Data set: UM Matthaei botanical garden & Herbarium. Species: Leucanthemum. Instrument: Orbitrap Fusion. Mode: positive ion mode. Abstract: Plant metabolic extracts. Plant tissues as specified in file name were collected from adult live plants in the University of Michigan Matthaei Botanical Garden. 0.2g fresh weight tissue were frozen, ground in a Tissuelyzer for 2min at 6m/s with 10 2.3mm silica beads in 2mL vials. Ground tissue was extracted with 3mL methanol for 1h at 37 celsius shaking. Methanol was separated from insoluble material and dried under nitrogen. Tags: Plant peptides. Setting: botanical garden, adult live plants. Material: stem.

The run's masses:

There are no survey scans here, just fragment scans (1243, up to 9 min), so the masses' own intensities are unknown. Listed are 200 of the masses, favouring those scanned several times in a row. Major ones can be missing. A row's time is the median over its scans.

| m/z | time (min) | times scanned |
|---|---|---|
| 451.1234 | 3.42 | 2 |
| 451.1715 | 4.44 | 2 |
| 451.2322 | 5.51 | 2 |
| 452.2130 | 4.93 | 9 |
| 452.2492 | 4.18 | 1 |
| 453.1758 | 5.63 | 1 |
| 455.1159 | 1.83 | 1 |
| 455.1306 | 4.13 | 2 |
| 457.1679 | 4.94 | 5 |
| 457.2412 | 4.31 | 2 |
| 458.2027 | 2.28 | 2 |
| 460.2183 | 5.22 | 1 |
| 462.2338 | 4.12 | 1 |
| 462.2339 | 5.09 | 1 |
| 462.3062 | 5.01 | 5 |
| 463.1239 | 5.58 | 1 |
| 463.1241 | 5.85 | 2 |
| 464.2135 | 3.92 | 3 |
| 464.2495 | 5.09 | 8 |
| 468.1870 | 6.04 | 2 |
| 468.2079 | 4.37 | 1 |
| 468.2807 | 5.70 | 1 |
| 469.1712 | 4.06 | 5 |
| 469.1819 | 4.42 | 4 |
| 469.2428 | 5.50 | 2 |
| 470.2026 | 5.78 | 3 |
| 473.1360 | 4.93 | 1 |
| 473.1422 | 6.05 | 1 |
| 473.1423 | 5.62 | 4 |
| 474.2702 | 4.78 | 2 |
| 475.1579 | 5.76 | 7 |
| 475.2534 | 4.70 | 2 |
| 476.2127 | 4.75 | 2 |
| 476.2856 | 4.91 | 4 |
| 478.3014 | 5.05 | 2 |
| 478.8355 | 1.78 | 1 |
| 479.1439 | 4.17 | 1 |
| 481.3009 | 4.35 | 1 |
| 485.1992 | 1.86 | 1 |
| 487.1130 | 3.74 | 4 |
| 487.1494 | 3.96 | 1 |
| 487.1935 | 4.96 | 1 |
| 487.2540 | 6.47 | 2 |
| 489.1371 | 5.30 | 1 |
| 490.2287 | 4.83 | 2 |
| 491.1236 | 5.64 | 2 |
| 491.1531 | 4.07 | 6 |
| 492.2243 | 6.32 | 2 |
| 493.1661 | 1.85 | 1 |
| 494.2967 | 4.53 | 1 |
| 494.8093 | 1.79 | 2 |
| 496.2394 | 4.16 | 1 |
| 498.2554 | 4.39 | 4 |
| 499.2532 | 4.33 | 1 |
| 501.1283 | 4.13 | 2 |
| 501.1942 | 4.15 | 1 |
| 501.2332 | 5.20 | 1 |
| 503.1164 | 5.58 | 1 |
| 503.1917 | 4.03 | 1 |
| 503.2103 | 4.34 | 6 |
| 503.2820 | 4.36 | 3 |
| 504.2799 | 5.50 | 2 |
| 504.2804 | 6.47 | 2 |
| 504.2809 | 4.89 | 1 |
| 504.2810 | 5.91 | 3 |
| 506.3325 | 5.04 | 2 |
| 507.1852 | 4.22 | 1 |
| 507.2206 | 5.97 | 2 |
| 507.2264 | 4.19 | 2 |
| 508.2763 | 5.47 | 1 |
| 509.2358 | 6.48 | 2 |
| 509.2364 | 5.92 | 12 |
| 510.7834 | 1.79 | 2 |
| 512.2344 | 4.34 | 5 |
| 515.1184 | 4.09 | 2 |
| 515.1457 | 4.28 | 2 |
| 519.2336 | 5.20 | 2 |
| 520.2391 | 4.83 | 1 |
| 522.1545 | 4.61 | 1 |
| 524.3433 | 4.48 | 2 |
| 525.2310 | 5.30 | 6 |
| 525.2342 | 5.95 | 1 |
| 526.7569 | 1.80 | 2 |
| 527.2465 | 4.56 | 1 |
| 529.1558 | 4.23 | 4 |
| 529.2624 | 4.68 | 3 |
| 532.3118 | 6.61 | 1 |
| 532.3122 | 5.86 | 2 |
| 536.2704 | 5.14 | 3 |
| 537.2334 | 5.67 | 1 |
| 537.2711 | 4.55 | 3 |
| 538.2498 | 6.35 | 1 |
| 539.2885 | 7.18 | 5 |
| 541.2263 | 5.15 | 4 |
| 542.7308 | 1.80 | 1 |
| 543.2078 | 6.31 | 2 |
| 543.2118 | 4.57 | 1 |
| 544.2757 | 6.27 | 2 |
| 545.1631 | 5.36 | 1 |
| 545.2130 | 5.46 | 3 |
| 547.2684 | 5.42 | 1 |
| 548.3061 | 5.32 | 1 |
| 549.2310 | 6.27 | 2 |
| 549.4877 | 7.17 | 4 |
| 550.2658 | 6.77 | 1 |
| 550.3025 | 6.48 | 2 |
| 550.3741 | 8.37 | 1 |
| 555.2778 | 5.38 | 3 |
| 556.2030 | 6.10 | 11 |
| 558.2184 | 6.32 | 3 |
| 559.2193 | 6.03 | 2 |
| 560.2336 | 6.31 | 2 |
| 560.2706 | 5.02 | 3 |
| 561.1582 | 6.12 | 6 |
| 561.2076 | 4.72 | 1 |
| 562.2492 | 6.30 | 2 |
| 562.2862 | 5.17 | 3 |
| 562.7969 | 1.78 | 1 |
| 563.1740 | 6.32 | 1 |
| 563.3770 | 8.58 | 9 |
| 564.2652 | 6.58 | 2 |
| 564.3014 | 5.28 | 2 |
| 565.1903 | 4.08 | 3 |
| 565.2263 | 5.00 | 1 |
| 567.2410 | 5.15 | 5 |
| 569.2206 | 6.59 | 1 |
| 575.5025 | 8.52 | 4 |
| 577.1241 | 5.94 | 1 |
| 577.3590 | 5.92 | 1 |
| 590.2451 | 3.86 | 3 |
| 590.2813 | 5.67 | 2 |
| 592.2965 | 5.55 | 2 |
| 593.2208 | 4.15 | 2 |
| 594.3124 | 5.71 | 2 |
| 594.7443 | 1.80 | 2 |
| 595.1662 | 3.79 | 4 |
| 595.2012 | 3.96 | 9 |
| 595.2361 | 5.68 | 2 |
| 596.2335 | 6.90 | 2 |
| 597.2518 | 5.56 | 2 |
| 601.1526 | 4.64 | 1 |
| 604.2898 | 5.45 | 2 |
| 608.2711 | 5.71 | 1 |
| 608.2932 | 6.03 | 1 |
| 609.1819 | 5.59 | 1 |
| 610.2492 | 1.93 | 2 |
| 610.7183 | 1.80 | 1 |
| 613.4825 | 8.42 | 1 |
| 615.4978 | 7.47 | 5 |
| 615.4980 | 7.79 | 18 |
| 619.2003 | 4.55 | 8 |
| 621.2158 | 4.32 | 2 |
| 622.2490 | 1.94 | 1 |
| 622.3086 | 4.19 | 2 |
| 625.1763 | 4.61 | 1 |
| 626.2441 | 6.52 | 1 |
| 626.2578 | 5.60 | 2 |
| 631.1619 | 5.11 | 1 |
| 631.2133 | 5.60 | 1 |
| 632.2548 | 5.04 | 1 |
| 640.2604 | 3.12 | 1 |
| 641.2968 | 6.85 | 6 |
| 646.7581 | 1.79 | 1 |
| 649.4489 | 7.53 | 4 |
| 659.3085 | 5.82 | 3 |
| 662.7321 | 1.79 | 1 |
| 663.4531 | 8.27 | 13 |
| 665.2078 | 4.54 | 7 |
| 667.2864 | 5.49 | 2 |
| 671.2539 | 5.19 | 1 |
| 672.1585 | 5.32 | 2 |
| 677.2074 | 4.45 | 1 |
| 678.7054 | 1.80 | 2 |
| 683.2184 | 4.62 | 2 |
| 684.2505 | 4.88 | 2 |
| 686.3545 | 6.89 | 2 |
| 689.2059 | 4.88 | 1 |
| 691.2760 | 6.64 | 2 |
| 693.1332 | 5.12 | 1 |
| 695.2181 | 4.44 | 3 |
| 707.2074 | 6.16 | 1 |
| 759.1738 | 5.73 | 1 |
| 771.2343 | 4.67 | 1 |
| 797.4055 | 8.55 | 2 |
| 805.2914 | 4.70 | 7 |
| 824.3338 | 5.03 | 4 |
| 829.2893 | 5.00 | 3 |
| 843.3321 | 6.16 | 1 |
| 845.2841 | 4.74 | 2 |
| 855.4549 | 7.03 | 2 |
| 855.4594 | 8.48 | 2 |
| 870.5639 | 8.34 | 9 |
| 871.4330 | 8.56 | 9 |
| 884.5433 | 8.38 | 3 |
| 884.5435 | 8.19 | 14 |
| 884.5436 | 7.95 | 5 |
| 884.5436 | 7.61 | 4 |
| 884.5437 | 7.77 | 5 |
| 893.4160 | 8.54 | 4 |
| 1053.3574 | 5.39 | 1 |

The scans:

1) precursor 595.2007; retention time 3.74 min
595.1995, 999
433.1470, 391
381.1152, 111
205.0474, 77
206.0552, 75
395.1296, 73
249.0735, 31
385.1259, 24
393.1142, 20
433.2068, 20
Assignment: Ion C26H36NaO14+, likely [M+Na]+ of C26H36O14; structure open. Estimated probability 0.97. Class: Lignan glycosides.
Chance of each structure for C26H36O14 [M+Na]+:
COc1cc(CO)cc(OC)c1OC(CO)C(O)c1cc(OC)c(OC2OC(CO)C(O)C(O)C2O)c(OC)c1 (in silico): 20%
other: 80%
Peak formulas, by exact mass:
595.1995 = precursor
433.1470 = C20H26NaO9+
395.1296 = C17H24NaO9+
393.1142 = C17H22NaO9+
385.1259 = C19H22NaO7+
381.1152 = C16H22NaO9+
249.0735 = C11H14NaO5+
206.0552 = C9H11NaO4+•
205.0474 = C9H10NaO4+

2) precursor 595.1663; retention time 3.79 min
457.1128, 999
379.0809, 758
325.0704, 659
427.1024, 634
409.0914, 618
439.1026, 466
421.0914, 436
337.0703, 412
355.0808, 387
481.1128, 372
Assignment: Level 2: Vicenin 2 | C27H30O15 | [M+H]+ | OC1C(c2c(O)c(C3OC(CO)C(O)C(O)C3O)c3oc(-c4ccc(O)cc4)cc(=O)c3c2O)OC(CO)C(O)C1O. Class: Phenylpropanoids and polyketides > Flavonoids.
Peak formulas, by exact mass:
481.1128 = C25H21O10+
457.1128 = C23H21O10+
427.1024 = C22H19O9+
355.0808 = C19H15O7+
337.0703 = C19H13O6+
325.0704 = C18H13O6+

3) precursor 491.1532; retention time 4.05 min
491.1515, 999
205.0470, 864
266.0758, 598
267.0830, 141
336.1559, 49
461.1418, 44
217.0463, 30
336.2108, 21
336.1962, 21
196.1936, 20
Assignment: Ion C22H28NaO11+, likely [M+Na]+ of C22H28O11; structure open. Estimated probability 0.97.
Chance of each structure for C22H28O11 [M+Na]+:
COc1cc(C(=O)C(CO)Oc2c(OC)cc(C(O)C(O)CO)cc2OC)cc(OC)c1O (in silico): 19%
other: 81%
Peak formulas, by exact mass:
491.1515 = precursor
461.1418 = C21H26NaO10+ loss of CH2O
267.0830 = C11H16NaO6+
266.0758 = C11H15NaO6+•
205.0470 = C9H10NaO4+

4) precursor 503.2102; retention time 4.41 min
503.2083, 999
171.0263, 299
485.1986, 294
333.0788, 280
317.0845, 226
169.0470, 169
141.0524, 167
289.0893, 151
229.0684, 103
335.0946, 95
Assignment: Ion C21H36NaO12+, likely [M+Na]+ of C21H36O12; structure open. Estimated probability 0.99.
Peak formulas, by exact mass:
503.2083 = precursor
485.1986 = C21H34NaO11+ loss of H2O
335.0946 = C11H20NaO10+
333.0788 = C11H18NaO10+
317.0845 = C11H18NaO9+
289.0893 = C10H18NaO8+
229.0684 = C8H14NaO6+
171.0263 = C5H8NaO5+
169.0470 = C6H10NaO4+
141.0524 = C5H10NaO3+

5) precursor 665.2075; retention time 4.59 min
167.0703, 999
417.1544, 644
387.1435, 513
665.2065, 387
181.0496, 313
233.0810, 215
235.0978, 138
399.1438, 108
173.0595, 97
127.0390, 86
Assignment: Ion C31H37O16+, likely [M+H]+ of C31H36O16; structure open. Estimated probability 0.71. Class: Lignan glycosides.
Peak formulas, by exact mass:
665.2065 = precursor
417.1544 = C22H25O8+
399.1438 = C22H23O7+
387.1435 = C21H23O7+
235.0978 = C13H15O4+
233.0810 = C13H13O4+
181.0496 = C9H9O4+
173.0595 = C11H9O2+
167.0703 = C9H11O3+
127.0390 = C6H7O3+

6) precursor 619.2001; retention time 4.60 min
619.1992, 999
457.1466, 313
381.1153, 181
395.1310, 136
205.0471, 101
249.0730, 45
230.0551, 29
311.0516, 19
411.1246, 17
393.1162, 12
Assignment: Ion C28H36NaO14+, likely [M+Na]+ of C28H36O14; structure open. Estimated probability 0.99. Class: Lignan glycosides.
Chance of each structure for C28H36O14 [M+Na]+:
COc1cc(C=CC=O)cc(OC)c1OC(CO)C(O)c1cc(OC)c(OC2OC(CO)C(O)C(O)C2O)c(OC)c1 (in silico): 11%
other: 89%
Peak formulas, by exact mass:
619.1992 = precursor
457.1466 = C22H26NaO9+
411.1246 = C17H24NaO10+
395.1310 = C17H24NaO9+
381.1153 = C16H22NaO9+
311.0516 = C15H12NaO6+
249.0730 = C11H14NaO5+
205.0471 = C9H10NaO4+

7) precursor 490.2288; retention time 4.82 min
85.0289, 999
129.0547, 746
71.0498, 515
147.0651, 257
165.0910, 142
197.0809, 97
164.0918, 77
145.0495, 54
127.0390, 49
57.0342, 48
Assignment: [M+NH4]+ of C22H32O11; a weak lead is Eugenol rutinoside, C=CCc1ccc(OC2OC(COC3OC(C)C(O)C(O)C3O)C(O)C(O)C2O)c(OC)c1 or something close to it. Estimated probability 0.52.
Chance of each structure for C22H32O11 [M+NH4]+:
Eugenol rutinoside, C=CCc1ccc(OC2OC(COC3OC(C)C(O)C(O)C3O)C(O)C(O)C2O)c(OC)c1: 35%
other: 65%
Peak formulas, by exact mass:
197.0809 = C10H13O4+
165.0910 = C10H13O2+
164.0918 = C6H14NO4+
147.0651 = C6H11O4+
145.0495 = C6H9O4+
129.0547 = C6H9O3+
127.0390 = C6H7O3+
85.0289 = C4H5O2+
71.0498 = C4H7O+
57.0342 = C3H5O+

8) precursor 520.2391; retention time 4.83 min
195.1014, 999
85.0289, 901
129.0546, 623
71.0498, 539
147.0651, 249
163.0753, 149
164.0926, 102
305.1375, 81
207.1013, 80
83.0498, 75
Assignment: [M+NH4]+ of C23H34O12; a weak lead is C=CCc1cc(OC)c(OC2OC(COC3OC(C)C(O)C(O)C3O)C(O)C(O)C2O)c(OC)c1 or something close to it. Estimated probability 0.52. Class: Organooxygen compounds.
Chance of each structure for C23H34O12 [M+NH4]+:
C=CCc1cc(OC)c(OC2OC(COC3OC(C)C(O)C(O)C3O)C(O)C(O)C2O)c(OC)c1: 38%
other: 62%
Peak formulas, by exact mass:
207.1013 = C12H15O3+
195.1014 = C11H15O3+
164.0926 = C6H14NO4+
163.0753 = C10H11O2+
147.0651 = C6H11O4+
129.0546 = C6H9O3+
85.0289 = C4H5O2+
83.0498 = C5H7O+
71.0498 = C4H7O+

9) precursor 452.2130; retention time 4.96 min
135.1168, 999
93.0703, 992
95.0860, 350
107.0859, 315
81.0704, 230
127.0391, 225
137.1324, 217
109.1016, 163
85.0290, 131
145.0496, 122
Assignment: Ion C19H34NO11+, likely [M+NH4]+ of C19H30O11; structure open. Estimated probability 0.99.
Peak formulas, by exact mass:
145.0496 = C6H9O4+
137.1324 = C10H17+
135.1168 = C10H15+
127.0391 = C6H7O3+
109.1016 = C8H13+
107.0859 = C8H11+
95.0860 = C7H11+
93.0703 = C7H9+
85.0290 = C4H5O2+
81.0704 = C6H9+

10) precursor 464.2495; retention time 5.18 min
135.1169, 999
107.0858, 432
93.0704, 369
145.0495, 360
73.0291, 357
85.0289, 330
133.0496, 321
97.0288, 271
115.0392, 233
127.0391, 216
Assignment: Putatively [(1S,5R)-6,6-Dimethylbicyclo[3.1.1]hept-2-en-2-yl]methyl 6-O-alpha-L-arabinopyranosyl-beta-D-glucopyranoside (C21H34O10, [M+NH4]+): CC1(C)C2CC=C(COC3OC(COC4OCC(O)C(O)C4O)C(O)C(O)C3O)C1C2 Regioisomers cannot be ruled out by MS2. Compound class: Prenol lipids.
Peak formulas, by exact mass:
145.0495 = C6H9O4+
135.1169 = C10H15+
133.0496 = C5H9O4+
127.0391 = C6H7O3+
115.0392 = C5H7O3+
107.0858 = C8H11+
97.0288 = C5H5O2+
93.0704 = C7H9+
85.0289 = C4H5O2+
73.0291 = C3H5O2+

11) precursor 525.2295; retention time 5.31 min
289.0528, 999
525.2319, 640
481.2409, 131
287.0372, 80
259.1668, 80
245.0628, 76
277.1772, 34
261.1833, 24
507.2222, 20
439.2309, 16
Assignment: Ion C24H38NaO11+, likely [M+Na]+ of C24H38O11; structure open. Estimated probability 0.95.
Peak formulas, by exact mass:
525.2319 = precursor
481.2409 = C23H38NaO9+ loss of CO2
289.0528 = C9H14NaO9+
287.0372 = C9H12NaO9+
259.1668 = C15H24NaO2+
245.0628 = C8H14NaO7+

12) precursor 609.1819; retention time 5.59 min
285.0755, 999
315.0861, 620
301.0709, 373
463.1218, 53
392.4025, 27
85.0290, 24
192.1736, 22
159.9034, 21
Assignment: [M+H]+ of C28H32O15; a weak lead is COc1ccc(-c2oc3cc(OC4OC(CO)C(O)C(O)C4OC4OC(C)C(O)C(O)C4O)cc(O)c3c(=O)c2O)cc1 or something close to it. Estimated probability 0.51.
Peak formulas, by exact mass:
463.1218 = C22H23O11+
315.0861 = C17H15O6+
301.0709 = C16H13O6+
285.0755 = C16H13O5+

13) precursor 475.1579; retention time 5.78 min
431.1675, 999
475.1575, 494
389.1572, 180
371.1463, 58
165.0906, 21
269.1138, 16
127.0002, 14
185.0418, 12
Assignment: Ion C22H28NaO10+, likely [M+Na]+ of C22H28O10; structure open. Estimated probability 0.97.
Peak formulas, by exact mass:
475.1575 = precursor
431.1675 = C21H28NaO8+ loss of CO2
389.1572 = C19H26NaO7+ loss of C3H2O3
371.1463 = C19H24NaO6+

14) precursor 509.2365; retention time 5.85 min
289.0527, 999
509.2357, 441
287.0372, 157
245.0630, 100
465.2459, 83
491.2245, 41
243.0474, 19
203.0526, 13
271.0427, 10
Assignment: Ion C24H38NaO10+, likely [M+Na]+ of C24H38O10; structure open. Estimated probability 0.99.
Peak formulas, by exact mass:
509.2357 = precursor
491.2245 = C24H36NaO9+ loss of H2O
465.2459 = C23H38NaO8+ loss of CO2
289.0527 = C9H14NaO9+
287.0372 = C9H12NaO9+
245.0630 = C8H14NaO7+

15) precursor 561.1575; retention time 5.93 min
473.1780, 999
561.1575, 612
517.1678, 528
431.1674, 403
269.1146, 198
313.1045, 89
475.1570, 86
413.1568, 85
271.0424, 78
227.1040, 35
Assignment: Ion C25H30NaO13+, likely [M+Na]+ of C25H30O13; structure open. Estimated probability 0.99.
Peak formulas, by exact mass:
561.1575 = precursor
517.1678 = C24H30NaO11+ loss of CO2
475.1570 = C22H28NaO10+ loss of C3H2O3
473.1780 = C23H30NaO9+ loss of C2O4
431.1674 = C21H28NaO8+
413.1568 = C21H26NaO7+
313.1045 = C16H18NaO5+
271.0424 = C9H12NaO8+
269.1146 = C15H18NaO3+

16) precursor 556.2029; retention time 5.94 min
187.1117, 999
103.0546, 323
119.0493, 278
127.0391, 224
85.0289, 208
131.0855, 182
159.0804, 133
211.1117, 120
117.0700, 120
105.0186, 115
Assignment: Comes out with scan 15, and the two masses fit one molecule, C25H30O13, as [M+Na]+ there and [M+NH4]+ here. So this ion is probably C25H34NO13+.
Peak formulas, by exact mass:
211.1117 = C15H15O+
187.1117 = C13H15O+
159.0804 = C11H11O+
131.0855 = C10H11+
127.0391 = C6H7O3+
119.0493 = C8H7O+
117.0700 = C9H9+
105.0186 = C3H5O4+
103.0546 = C8H7+
85.0289 = C4H5O2+

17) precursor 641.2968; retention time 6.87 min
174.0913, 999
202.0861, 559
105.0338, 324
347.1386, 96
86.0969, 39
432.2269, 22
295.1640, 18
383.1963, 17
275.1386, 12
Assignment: Ion C36H41N4O7+, likely [M+H]+ of C36H40N4O7; structure open. Estimated probability 0.83.
Peak formulas, by exact mass:
347.1386 = C21H19N2O3+
202.0861 = C12H12NO2+
174.0913 = C11H12NO+
105.0338 = C7H5O+

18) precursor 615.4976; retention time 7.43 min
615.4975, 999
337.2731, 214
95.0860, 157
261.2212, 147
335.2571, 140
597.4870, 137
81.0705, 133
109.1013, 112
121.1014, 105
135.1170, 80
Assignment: Ion C39H67O5+, likely [M+H]+ of C39H66O5; structure open. Estimated probability 0.96. Class: Glycerolipids.
Peak formulas, by exact mass:
615.4975 = precursor
597.4870 = C39H65O4+ loss of H2O
337.2731 = C21H37O3+
335.2571 = C21H35O3+
261.2212 = C18H29O+
135.1170 = C10H15+
121.1014 = C9H13+
109.1013 = C8H13+
95.0860 = C7H11+
81.0705 = C6H9+

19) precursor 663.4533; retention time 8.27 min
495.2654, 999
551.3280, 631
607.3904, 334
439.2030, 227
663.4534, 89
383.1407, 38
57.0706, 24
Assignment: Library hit: Tris(2,4-di-tert-butylphenyl)phosphate; C42H63O4P; [M+H]+; CC(C)(C)c1ccc(OP(=O)(Oc2ccc(C(C)(C)C)cc2C(C)(C)C)Oc2ccc(C(C)(C)C)cc2C(C)(C)C)c(C(C)(C)C)c1. No standard was run, so an isomer is possible. Belongs to Organic acids and derivatives / Organic phosphoric acids and derivatives.
Peak formulas, by exact mass:
663.4534 = precursor
607.3904 = C38H56O4P+ loss of C4H8
551.3280 = C34H48O4P+
495.2654 = C30H40O4P+
439.2030 = C26H32O4P+
383.1407 = C22H24O4P+

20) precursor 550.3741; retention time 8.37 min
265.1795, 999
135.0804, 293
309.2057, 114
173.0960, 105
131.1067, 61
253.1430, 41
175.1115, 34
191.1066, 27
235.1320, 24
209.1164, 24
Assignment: [M+NH4]+ of C31H48O7; best candidate, uncertain: CCCCOCCOCC(O)COc1ccc(C(C)(C)c2ccc(OCC(O)COCCCC)cc2)cc1. Estimated probability 0.65. Class: Benzene and substituted derivatives.
Chance of each structure for C31H48O7 [M+NH4]+:
CCCCOCCOCC(O)COc1ccc(C(C)(C)c2ccc(OCC(O)COCCCC)cc2)cc1: 65%
CC(C)COCCOCC(O)COc1ccc(C(C)(C)c2ccc(OCC(O)COCC(C)C)cc2)cc1 (in silico): 3%
other: 32%
Peak formulas, by exact mass:
309.2057 = C18H29O4+
265.1795 = C16H25O3+
253.1430 = C14H21O4+
173.0960 = C12H13O+
135.0804 = C9H11O+
131.1067 = C7H15O2+

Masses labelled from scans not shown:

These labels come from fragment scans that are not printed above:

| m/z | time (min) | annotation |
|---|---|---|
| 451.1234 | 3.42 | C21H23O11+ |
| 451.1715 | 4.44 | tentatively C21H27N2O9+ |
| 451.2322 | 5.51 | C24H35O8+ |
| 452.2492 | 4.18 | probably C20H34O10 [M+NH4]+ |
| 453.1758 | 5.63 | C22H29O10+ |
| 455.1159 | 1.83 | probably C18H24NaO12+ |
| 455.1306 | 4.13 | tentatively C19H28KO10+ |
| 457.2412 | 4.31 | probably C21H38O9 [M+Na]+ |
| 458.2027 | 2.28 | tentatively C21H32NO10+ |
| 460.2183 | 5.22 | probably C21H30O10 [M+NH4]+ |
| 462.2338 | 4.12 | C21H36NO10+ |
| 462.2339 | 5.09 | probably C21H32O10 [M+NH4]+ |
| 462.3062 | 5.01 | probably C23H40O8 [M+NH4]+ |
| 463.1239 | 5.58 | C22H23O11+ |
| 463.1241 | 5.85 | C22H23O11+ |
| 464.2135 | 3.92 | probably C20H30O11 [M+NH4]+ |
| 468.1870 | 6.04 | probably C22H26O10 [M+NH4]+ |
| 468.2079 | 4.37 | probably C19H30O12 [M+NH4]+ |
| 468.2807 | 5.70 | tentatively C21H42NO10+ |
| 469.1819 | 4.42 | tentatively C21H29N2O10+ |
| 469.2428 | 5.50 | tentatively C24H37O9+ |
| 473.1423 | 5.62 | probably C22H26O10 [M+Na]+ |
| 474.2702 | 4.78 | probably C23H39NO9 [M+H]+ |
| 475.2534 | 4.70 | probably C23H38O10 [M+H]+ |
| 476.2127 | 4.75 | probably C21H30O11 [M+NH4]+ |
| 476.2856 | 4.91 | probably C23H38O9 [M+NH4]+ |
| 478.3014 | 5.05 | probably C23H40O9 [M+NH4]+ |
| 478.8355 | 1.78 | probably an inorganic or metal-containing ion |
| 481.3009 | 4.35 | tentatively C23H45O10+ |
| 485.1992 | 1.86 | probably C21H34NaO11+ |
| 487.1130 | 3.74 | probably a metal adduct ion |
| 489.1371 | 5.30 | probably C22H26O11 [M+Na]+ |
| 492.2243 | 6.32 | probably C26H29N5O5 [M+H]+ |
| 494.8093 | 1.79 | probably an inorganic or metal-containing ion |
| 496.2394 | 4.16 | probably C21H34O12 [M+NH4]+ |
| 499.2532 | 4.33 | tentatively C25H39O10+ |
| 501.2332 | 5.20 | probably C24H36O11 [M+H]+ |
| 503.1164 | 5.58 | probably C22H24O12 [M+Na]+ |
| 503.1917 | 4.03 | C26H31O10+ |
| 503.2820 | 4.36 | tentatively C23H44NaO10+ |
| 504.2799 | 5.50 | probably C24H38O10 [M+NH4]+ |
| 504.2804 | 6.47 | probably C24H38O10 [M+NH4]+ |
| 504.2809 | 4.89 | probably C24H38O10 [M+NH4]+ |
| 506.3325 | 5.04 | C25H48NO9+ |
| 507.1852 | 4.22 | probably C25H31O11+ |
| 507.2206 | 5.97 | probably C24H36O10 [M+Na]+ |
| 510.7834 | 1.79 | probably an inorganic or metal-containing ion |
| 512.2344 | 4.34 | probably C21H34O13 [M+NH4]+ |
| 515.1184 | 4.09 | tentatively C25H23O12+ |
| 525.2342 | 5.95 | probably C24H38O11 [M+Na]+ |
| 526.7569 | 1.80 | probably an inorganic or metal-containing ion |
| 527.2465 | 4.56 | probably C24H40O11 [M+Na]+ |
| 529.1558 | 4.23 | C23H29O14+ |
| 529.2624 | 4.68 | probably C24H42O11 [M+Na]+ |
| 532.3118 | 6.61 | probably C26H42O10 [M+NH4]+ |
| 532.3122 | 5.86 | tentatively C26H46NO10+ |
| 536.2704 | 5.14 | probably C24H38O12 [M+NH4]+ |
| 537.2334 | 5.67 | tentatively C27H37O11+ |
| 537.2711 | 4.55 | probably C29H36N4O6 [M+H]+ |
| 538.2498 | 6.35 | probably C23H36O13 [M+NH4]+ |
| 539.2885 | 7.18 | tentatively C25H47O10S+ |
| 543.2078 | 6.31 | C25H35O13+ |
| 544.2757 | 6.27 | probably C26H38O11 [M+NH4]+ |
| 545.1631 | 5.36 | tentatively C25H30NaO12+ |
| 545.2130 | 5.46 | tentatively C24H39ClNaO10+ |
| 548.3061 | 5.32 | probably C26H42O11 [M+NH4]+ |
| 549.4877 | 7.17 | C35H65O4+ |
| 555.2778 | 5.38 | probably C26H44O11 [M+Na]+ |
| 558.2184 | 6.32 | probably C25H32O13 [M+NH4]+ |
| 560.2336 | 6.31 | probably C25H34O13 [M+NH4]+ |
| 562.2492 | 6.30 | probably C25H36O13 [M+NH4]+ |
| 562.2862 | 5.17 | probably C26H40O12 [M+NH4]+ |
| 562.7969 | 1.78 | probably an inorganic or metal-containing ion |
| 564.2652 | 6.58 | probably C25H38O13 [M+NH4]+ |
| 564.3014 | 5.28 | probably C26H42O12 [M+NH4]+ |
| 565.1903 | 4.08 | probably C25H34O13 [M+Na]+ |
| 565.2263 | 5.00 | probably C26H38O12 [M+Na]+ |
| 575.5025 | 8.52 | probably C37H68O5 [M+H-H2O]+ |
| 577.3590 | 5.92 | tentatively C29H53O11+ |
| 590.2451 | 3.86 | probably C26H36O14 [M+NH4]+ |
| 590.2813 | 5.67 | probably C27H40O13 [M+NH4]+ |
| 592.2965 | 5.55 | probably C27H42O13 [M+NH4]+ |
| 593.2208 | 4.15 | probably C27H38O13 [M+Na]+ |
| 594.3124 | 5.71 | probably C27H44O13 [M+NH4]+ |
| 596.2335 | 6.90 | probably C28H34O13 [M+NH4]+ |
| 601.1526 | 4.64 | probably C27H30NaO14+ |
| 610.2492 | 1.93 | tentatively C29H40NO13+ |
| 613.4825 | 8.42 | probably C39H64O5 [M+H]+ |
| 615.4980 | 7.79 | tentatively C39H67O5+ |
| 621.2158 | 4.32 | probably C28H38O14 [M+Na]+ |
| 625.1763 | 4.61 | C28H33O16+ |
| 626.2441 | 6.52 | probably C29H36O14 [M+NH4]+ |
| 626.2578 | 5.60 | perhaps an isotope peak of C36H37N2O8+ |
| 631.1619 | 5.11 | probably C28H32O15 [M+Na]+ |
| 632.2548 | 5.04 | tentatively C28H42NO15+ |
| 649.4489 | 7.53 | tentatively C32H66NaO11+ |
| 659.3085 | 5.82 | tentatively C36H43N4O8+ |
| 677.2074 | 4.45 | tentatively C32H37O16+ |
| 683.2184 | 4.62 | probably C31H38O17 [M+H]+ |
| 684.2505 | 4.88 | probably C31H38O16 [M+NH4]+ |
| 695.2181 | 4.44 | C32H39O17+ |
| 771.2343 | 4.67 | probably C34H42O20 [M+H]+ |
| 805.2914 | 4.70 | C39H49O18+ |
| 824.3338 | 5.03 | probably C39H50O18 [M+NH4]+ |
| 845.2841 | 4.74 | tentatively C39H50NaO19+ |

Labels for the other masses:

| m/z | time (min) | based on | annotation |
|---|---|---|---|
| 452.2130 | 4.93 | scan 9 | probably C19H30O11 [M+NH4]+ |
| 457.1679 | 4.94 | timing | probably [M+Na]+ of the molecule that gives 452.2130 (C19H30O11) |
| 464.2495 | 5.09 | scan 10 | putatively [(1S,5R)-6,6-Dimethylbicyclo[3.1.1]hept-2-en-2-yl]methyl 6-O-alpha-L-arabinopyranosyl-beta-D-glucopyranoside or an isomer, C21H34O10 [M+NH4]+ |
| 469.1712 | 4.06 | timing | probably [M+H]+ of the molecule that gives 491.1531 (C22H28O11) |
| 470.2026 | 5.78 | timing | probably [M+NH4]+ of the molecule that gives 475.1579 (C22H28O10) |
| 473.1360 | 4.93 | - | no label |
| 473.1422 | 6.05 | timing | probably [M+Na]+ of the molecule that gives 468.1870 (C22H26O10) |
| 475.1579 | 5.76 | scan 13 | probably C22H28O10 [M+Na]+ |
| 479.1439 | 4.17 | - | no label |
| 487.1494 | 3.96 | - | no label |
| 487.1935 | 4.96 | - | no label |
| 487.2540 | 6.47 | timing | probably [M+H]+ of the molecule that gives 504.2804 (C24H38O10) |
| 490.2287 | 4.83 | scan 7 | tentatively Eugenol rutinoside or an isomer, C22H32O11 [M+NH4]+ |
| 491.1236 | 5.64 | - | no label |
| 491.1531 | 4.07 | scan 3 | probably C22H28O11 [M+Na]+ |
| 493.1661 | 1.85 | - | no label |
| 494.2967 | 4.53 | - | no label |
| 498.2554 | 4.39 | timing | probably [M+NH4]+ of the molecule that gives 503.2103 (C21H36O12) |
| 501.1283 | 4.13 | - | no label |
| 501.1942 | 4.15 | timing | probably [M+Na]+ of the molecule that gives 496.2394 (C21H34O12) |
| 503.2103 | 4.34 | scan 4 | probably C21H36O12 [M+Na]+ |
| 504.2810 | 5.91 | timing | probably [M+NH4]+ of the molecule that gives 509.2364 (C24H38O10) |
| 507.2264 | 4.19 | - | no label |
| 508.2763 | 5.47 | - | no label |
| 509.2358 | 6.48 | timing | probably [M+Na]+ of the molecule that gives 504.2804 (C24H38O10) |
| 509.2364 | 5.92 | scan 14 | probably C24H38O10 [M+Na]+ |
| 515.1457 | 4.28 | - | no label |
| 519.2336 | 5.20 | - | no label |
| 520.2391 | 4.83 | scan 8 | tentatively C=CCc1cc(OC)c(OC2OC(COC3OC(C)C(O)C(O)C3O)C(O)C(O)C2O)c(OC)c1 or an isomer, C23H34O12 [M+NH4]+ |
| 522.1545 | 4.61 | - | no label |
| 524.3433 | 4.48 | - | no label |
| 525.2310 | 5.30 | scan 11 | probably C24H38O11 [M+Na]+ |
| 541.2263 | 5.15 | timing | probably [M+Na]+ of the molecule that gives 536.2704 (C24H38O12) |
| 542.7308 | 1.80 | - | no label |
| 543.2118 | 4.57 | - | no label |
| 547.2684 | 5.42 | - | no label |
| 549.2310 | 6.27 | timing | probably [M+Na]+ of the molecule that gives 544.2757 (C26H38O11) |
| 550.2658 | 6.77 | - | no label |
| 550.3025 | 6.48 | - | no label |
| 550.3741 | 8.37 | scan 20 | tentatively CCCCOCCOCC(O)COc1ccc(C(C)(C)c2ccc(OCC(O)COCCCC)cc2)cc1, C31H48O7 [M+NH4]+, usually a lab contaminant |
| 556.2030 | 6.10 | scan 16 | probably C25H30O13 [M+NH4]+ |
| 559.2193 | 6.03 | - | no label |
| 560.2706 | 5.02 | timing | probably [M+NH4]+ of the molecule that gives 565.2263 (C26H38O12) |
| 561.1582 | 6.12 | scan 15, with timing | probably [M+Na]+ of the molecule that gives 556.2030 (C25H30O13) |
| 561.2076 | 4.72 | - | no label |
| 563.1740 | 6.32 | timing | probably [M+Na]+ of the molecule that gives 558.2184 (C25H32O13) |
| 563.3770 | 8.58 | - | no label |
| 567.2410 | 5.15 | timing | probably [M+Na]+ of the molecule that gives 562.2862 (C26H40O12) |
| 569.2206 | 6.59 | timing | probably [M+Na]+ of the molecule that gives 564.2652 (C25H38O13) |
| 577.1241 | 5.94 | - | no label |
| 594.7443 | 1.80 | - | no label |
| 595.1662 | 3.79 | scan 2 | putatively Vicenin 2, C27H30O15 [M+H]+ |
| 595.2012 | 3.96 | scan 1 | probably C26H36O14 [M+Na]+ |
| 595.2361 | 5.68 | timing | probably [M+Na]+ of the molecule that gives 590.2813 (C27H40O13) |
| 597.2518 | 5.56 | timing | probably [M+Na]+ of the molecule that gives 592.2965 (C27H42O13) |
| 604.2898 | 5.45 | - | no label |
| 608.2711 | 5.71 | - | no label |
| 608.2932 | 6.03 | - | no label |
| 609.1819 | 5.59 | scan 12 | tentatively COc1ccc(-c2oc3cc(OC4OC(CO)C(O)C(O)C4OC4OC(C)C(O)C(O)C4O)cc(O)c3c(=O)c2O)cc1 or an isomer, C28H32O15 [M+H]+ |
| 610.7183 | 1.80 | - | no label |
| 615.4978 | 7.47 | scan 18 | probably C39H66O5 [M+H]+ |
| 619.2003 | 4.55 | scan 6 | probably C28H36O14 [M+Na]+ |
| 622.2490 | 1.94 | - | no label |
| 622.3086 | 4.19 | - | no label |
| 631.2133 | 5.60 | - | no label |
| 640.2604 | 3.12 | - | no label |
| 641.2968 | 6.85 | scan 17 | probably C36H40N4O7 [M+H]+ |
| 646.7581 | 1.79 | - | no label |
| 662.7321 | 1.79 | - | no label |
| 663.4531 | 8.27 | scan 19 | putatively Tris(2,4-di-tert-butylphenyl)phosphate, C42H63O4P [M+H]+, usually a lab contaminant |
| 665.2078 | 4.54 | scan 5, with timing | probably [M+H-H2O]+ of the molecule that gives 683.2184 (C31H38O17) |
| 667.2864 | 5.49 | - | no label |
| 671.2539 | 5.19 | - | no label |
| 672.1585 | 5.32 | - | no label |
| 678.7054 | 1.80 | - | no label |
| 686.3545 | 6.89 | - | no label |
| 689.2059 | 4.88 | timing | probably [M+Na]+ of the molecule that gives 684.2505 (C31H38O16) |
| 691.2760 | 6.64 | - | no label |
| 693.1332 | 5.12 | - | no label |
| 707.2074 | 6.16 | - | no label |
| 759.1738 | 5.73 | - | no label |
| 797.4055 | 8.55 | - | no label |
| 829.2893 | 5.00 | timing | probably [M+Na]+ of the molecule that gives 824.3338 (C39H50O18) |
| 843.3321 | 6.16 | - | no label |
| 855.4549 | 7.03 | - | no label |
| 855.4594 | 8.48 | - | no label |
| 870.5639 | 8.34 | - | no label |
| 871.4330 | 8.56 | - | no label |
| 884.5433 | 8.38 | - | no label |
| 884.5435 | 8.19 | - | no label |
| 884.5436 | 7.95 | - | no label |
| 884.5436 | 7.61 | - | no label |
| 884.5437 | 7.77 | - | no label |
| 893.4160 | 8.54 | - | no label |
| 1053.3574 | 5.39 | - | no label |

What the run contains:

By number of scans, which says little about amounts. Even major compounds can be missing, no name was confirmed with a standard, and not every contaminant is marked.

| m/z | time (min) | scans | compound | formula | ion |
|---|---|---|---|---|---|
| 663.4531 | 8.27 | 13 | putatively Tris(2,4-di-tert-butylphenyl)phosphate, usually a lab contaminant | C42H63O4P | [M+H]+ |
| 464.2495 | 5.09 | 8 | putatively [(1S,5R)-6,6-Dimethylbicyclo[3.1.1]hept-2-en-2-yl]methyl 6-O-alpha-L-arabinopyranosyl-beta-D-glucopyranoside or an isomer | C21H34O10 | [M+NH4]+ |
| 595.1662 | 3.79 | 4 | putatively Vicenin 2 | C27H30O15 | [M+H]+ |
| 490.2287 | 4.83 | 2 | tentatively Eugenol rutinoside or an isomer | C22H32O11 | [M+NH4]+ |
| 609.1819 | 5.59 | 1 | tentatively COc1ccc(-c2oc3cc(OC4OC(CO)C(O)C(O)C4OC4OC(C)C(O)C(O)C4O)cc(O)c3c(=O)c2O)cc1 or an isomer | C28H32O15 | [M+H]+ |
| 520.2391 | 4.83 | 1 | tentatively C=CCc1cc(OC)c(OC2OC(COC3OC(C)C(O)C(O)C3O)C(O)C(O)C2O)c(OC)c1 or an isomer | C23H34O12 | [M+NH4]+ |
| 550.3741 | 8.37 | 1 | tentatively CCCCOCCOCC(O)COc1ccc(C(C)(C)c2ccc(OCC(O)COCCCC)cc2)cc1, usually a lab contaminant | C31H48O7 | [M+NH4]+ |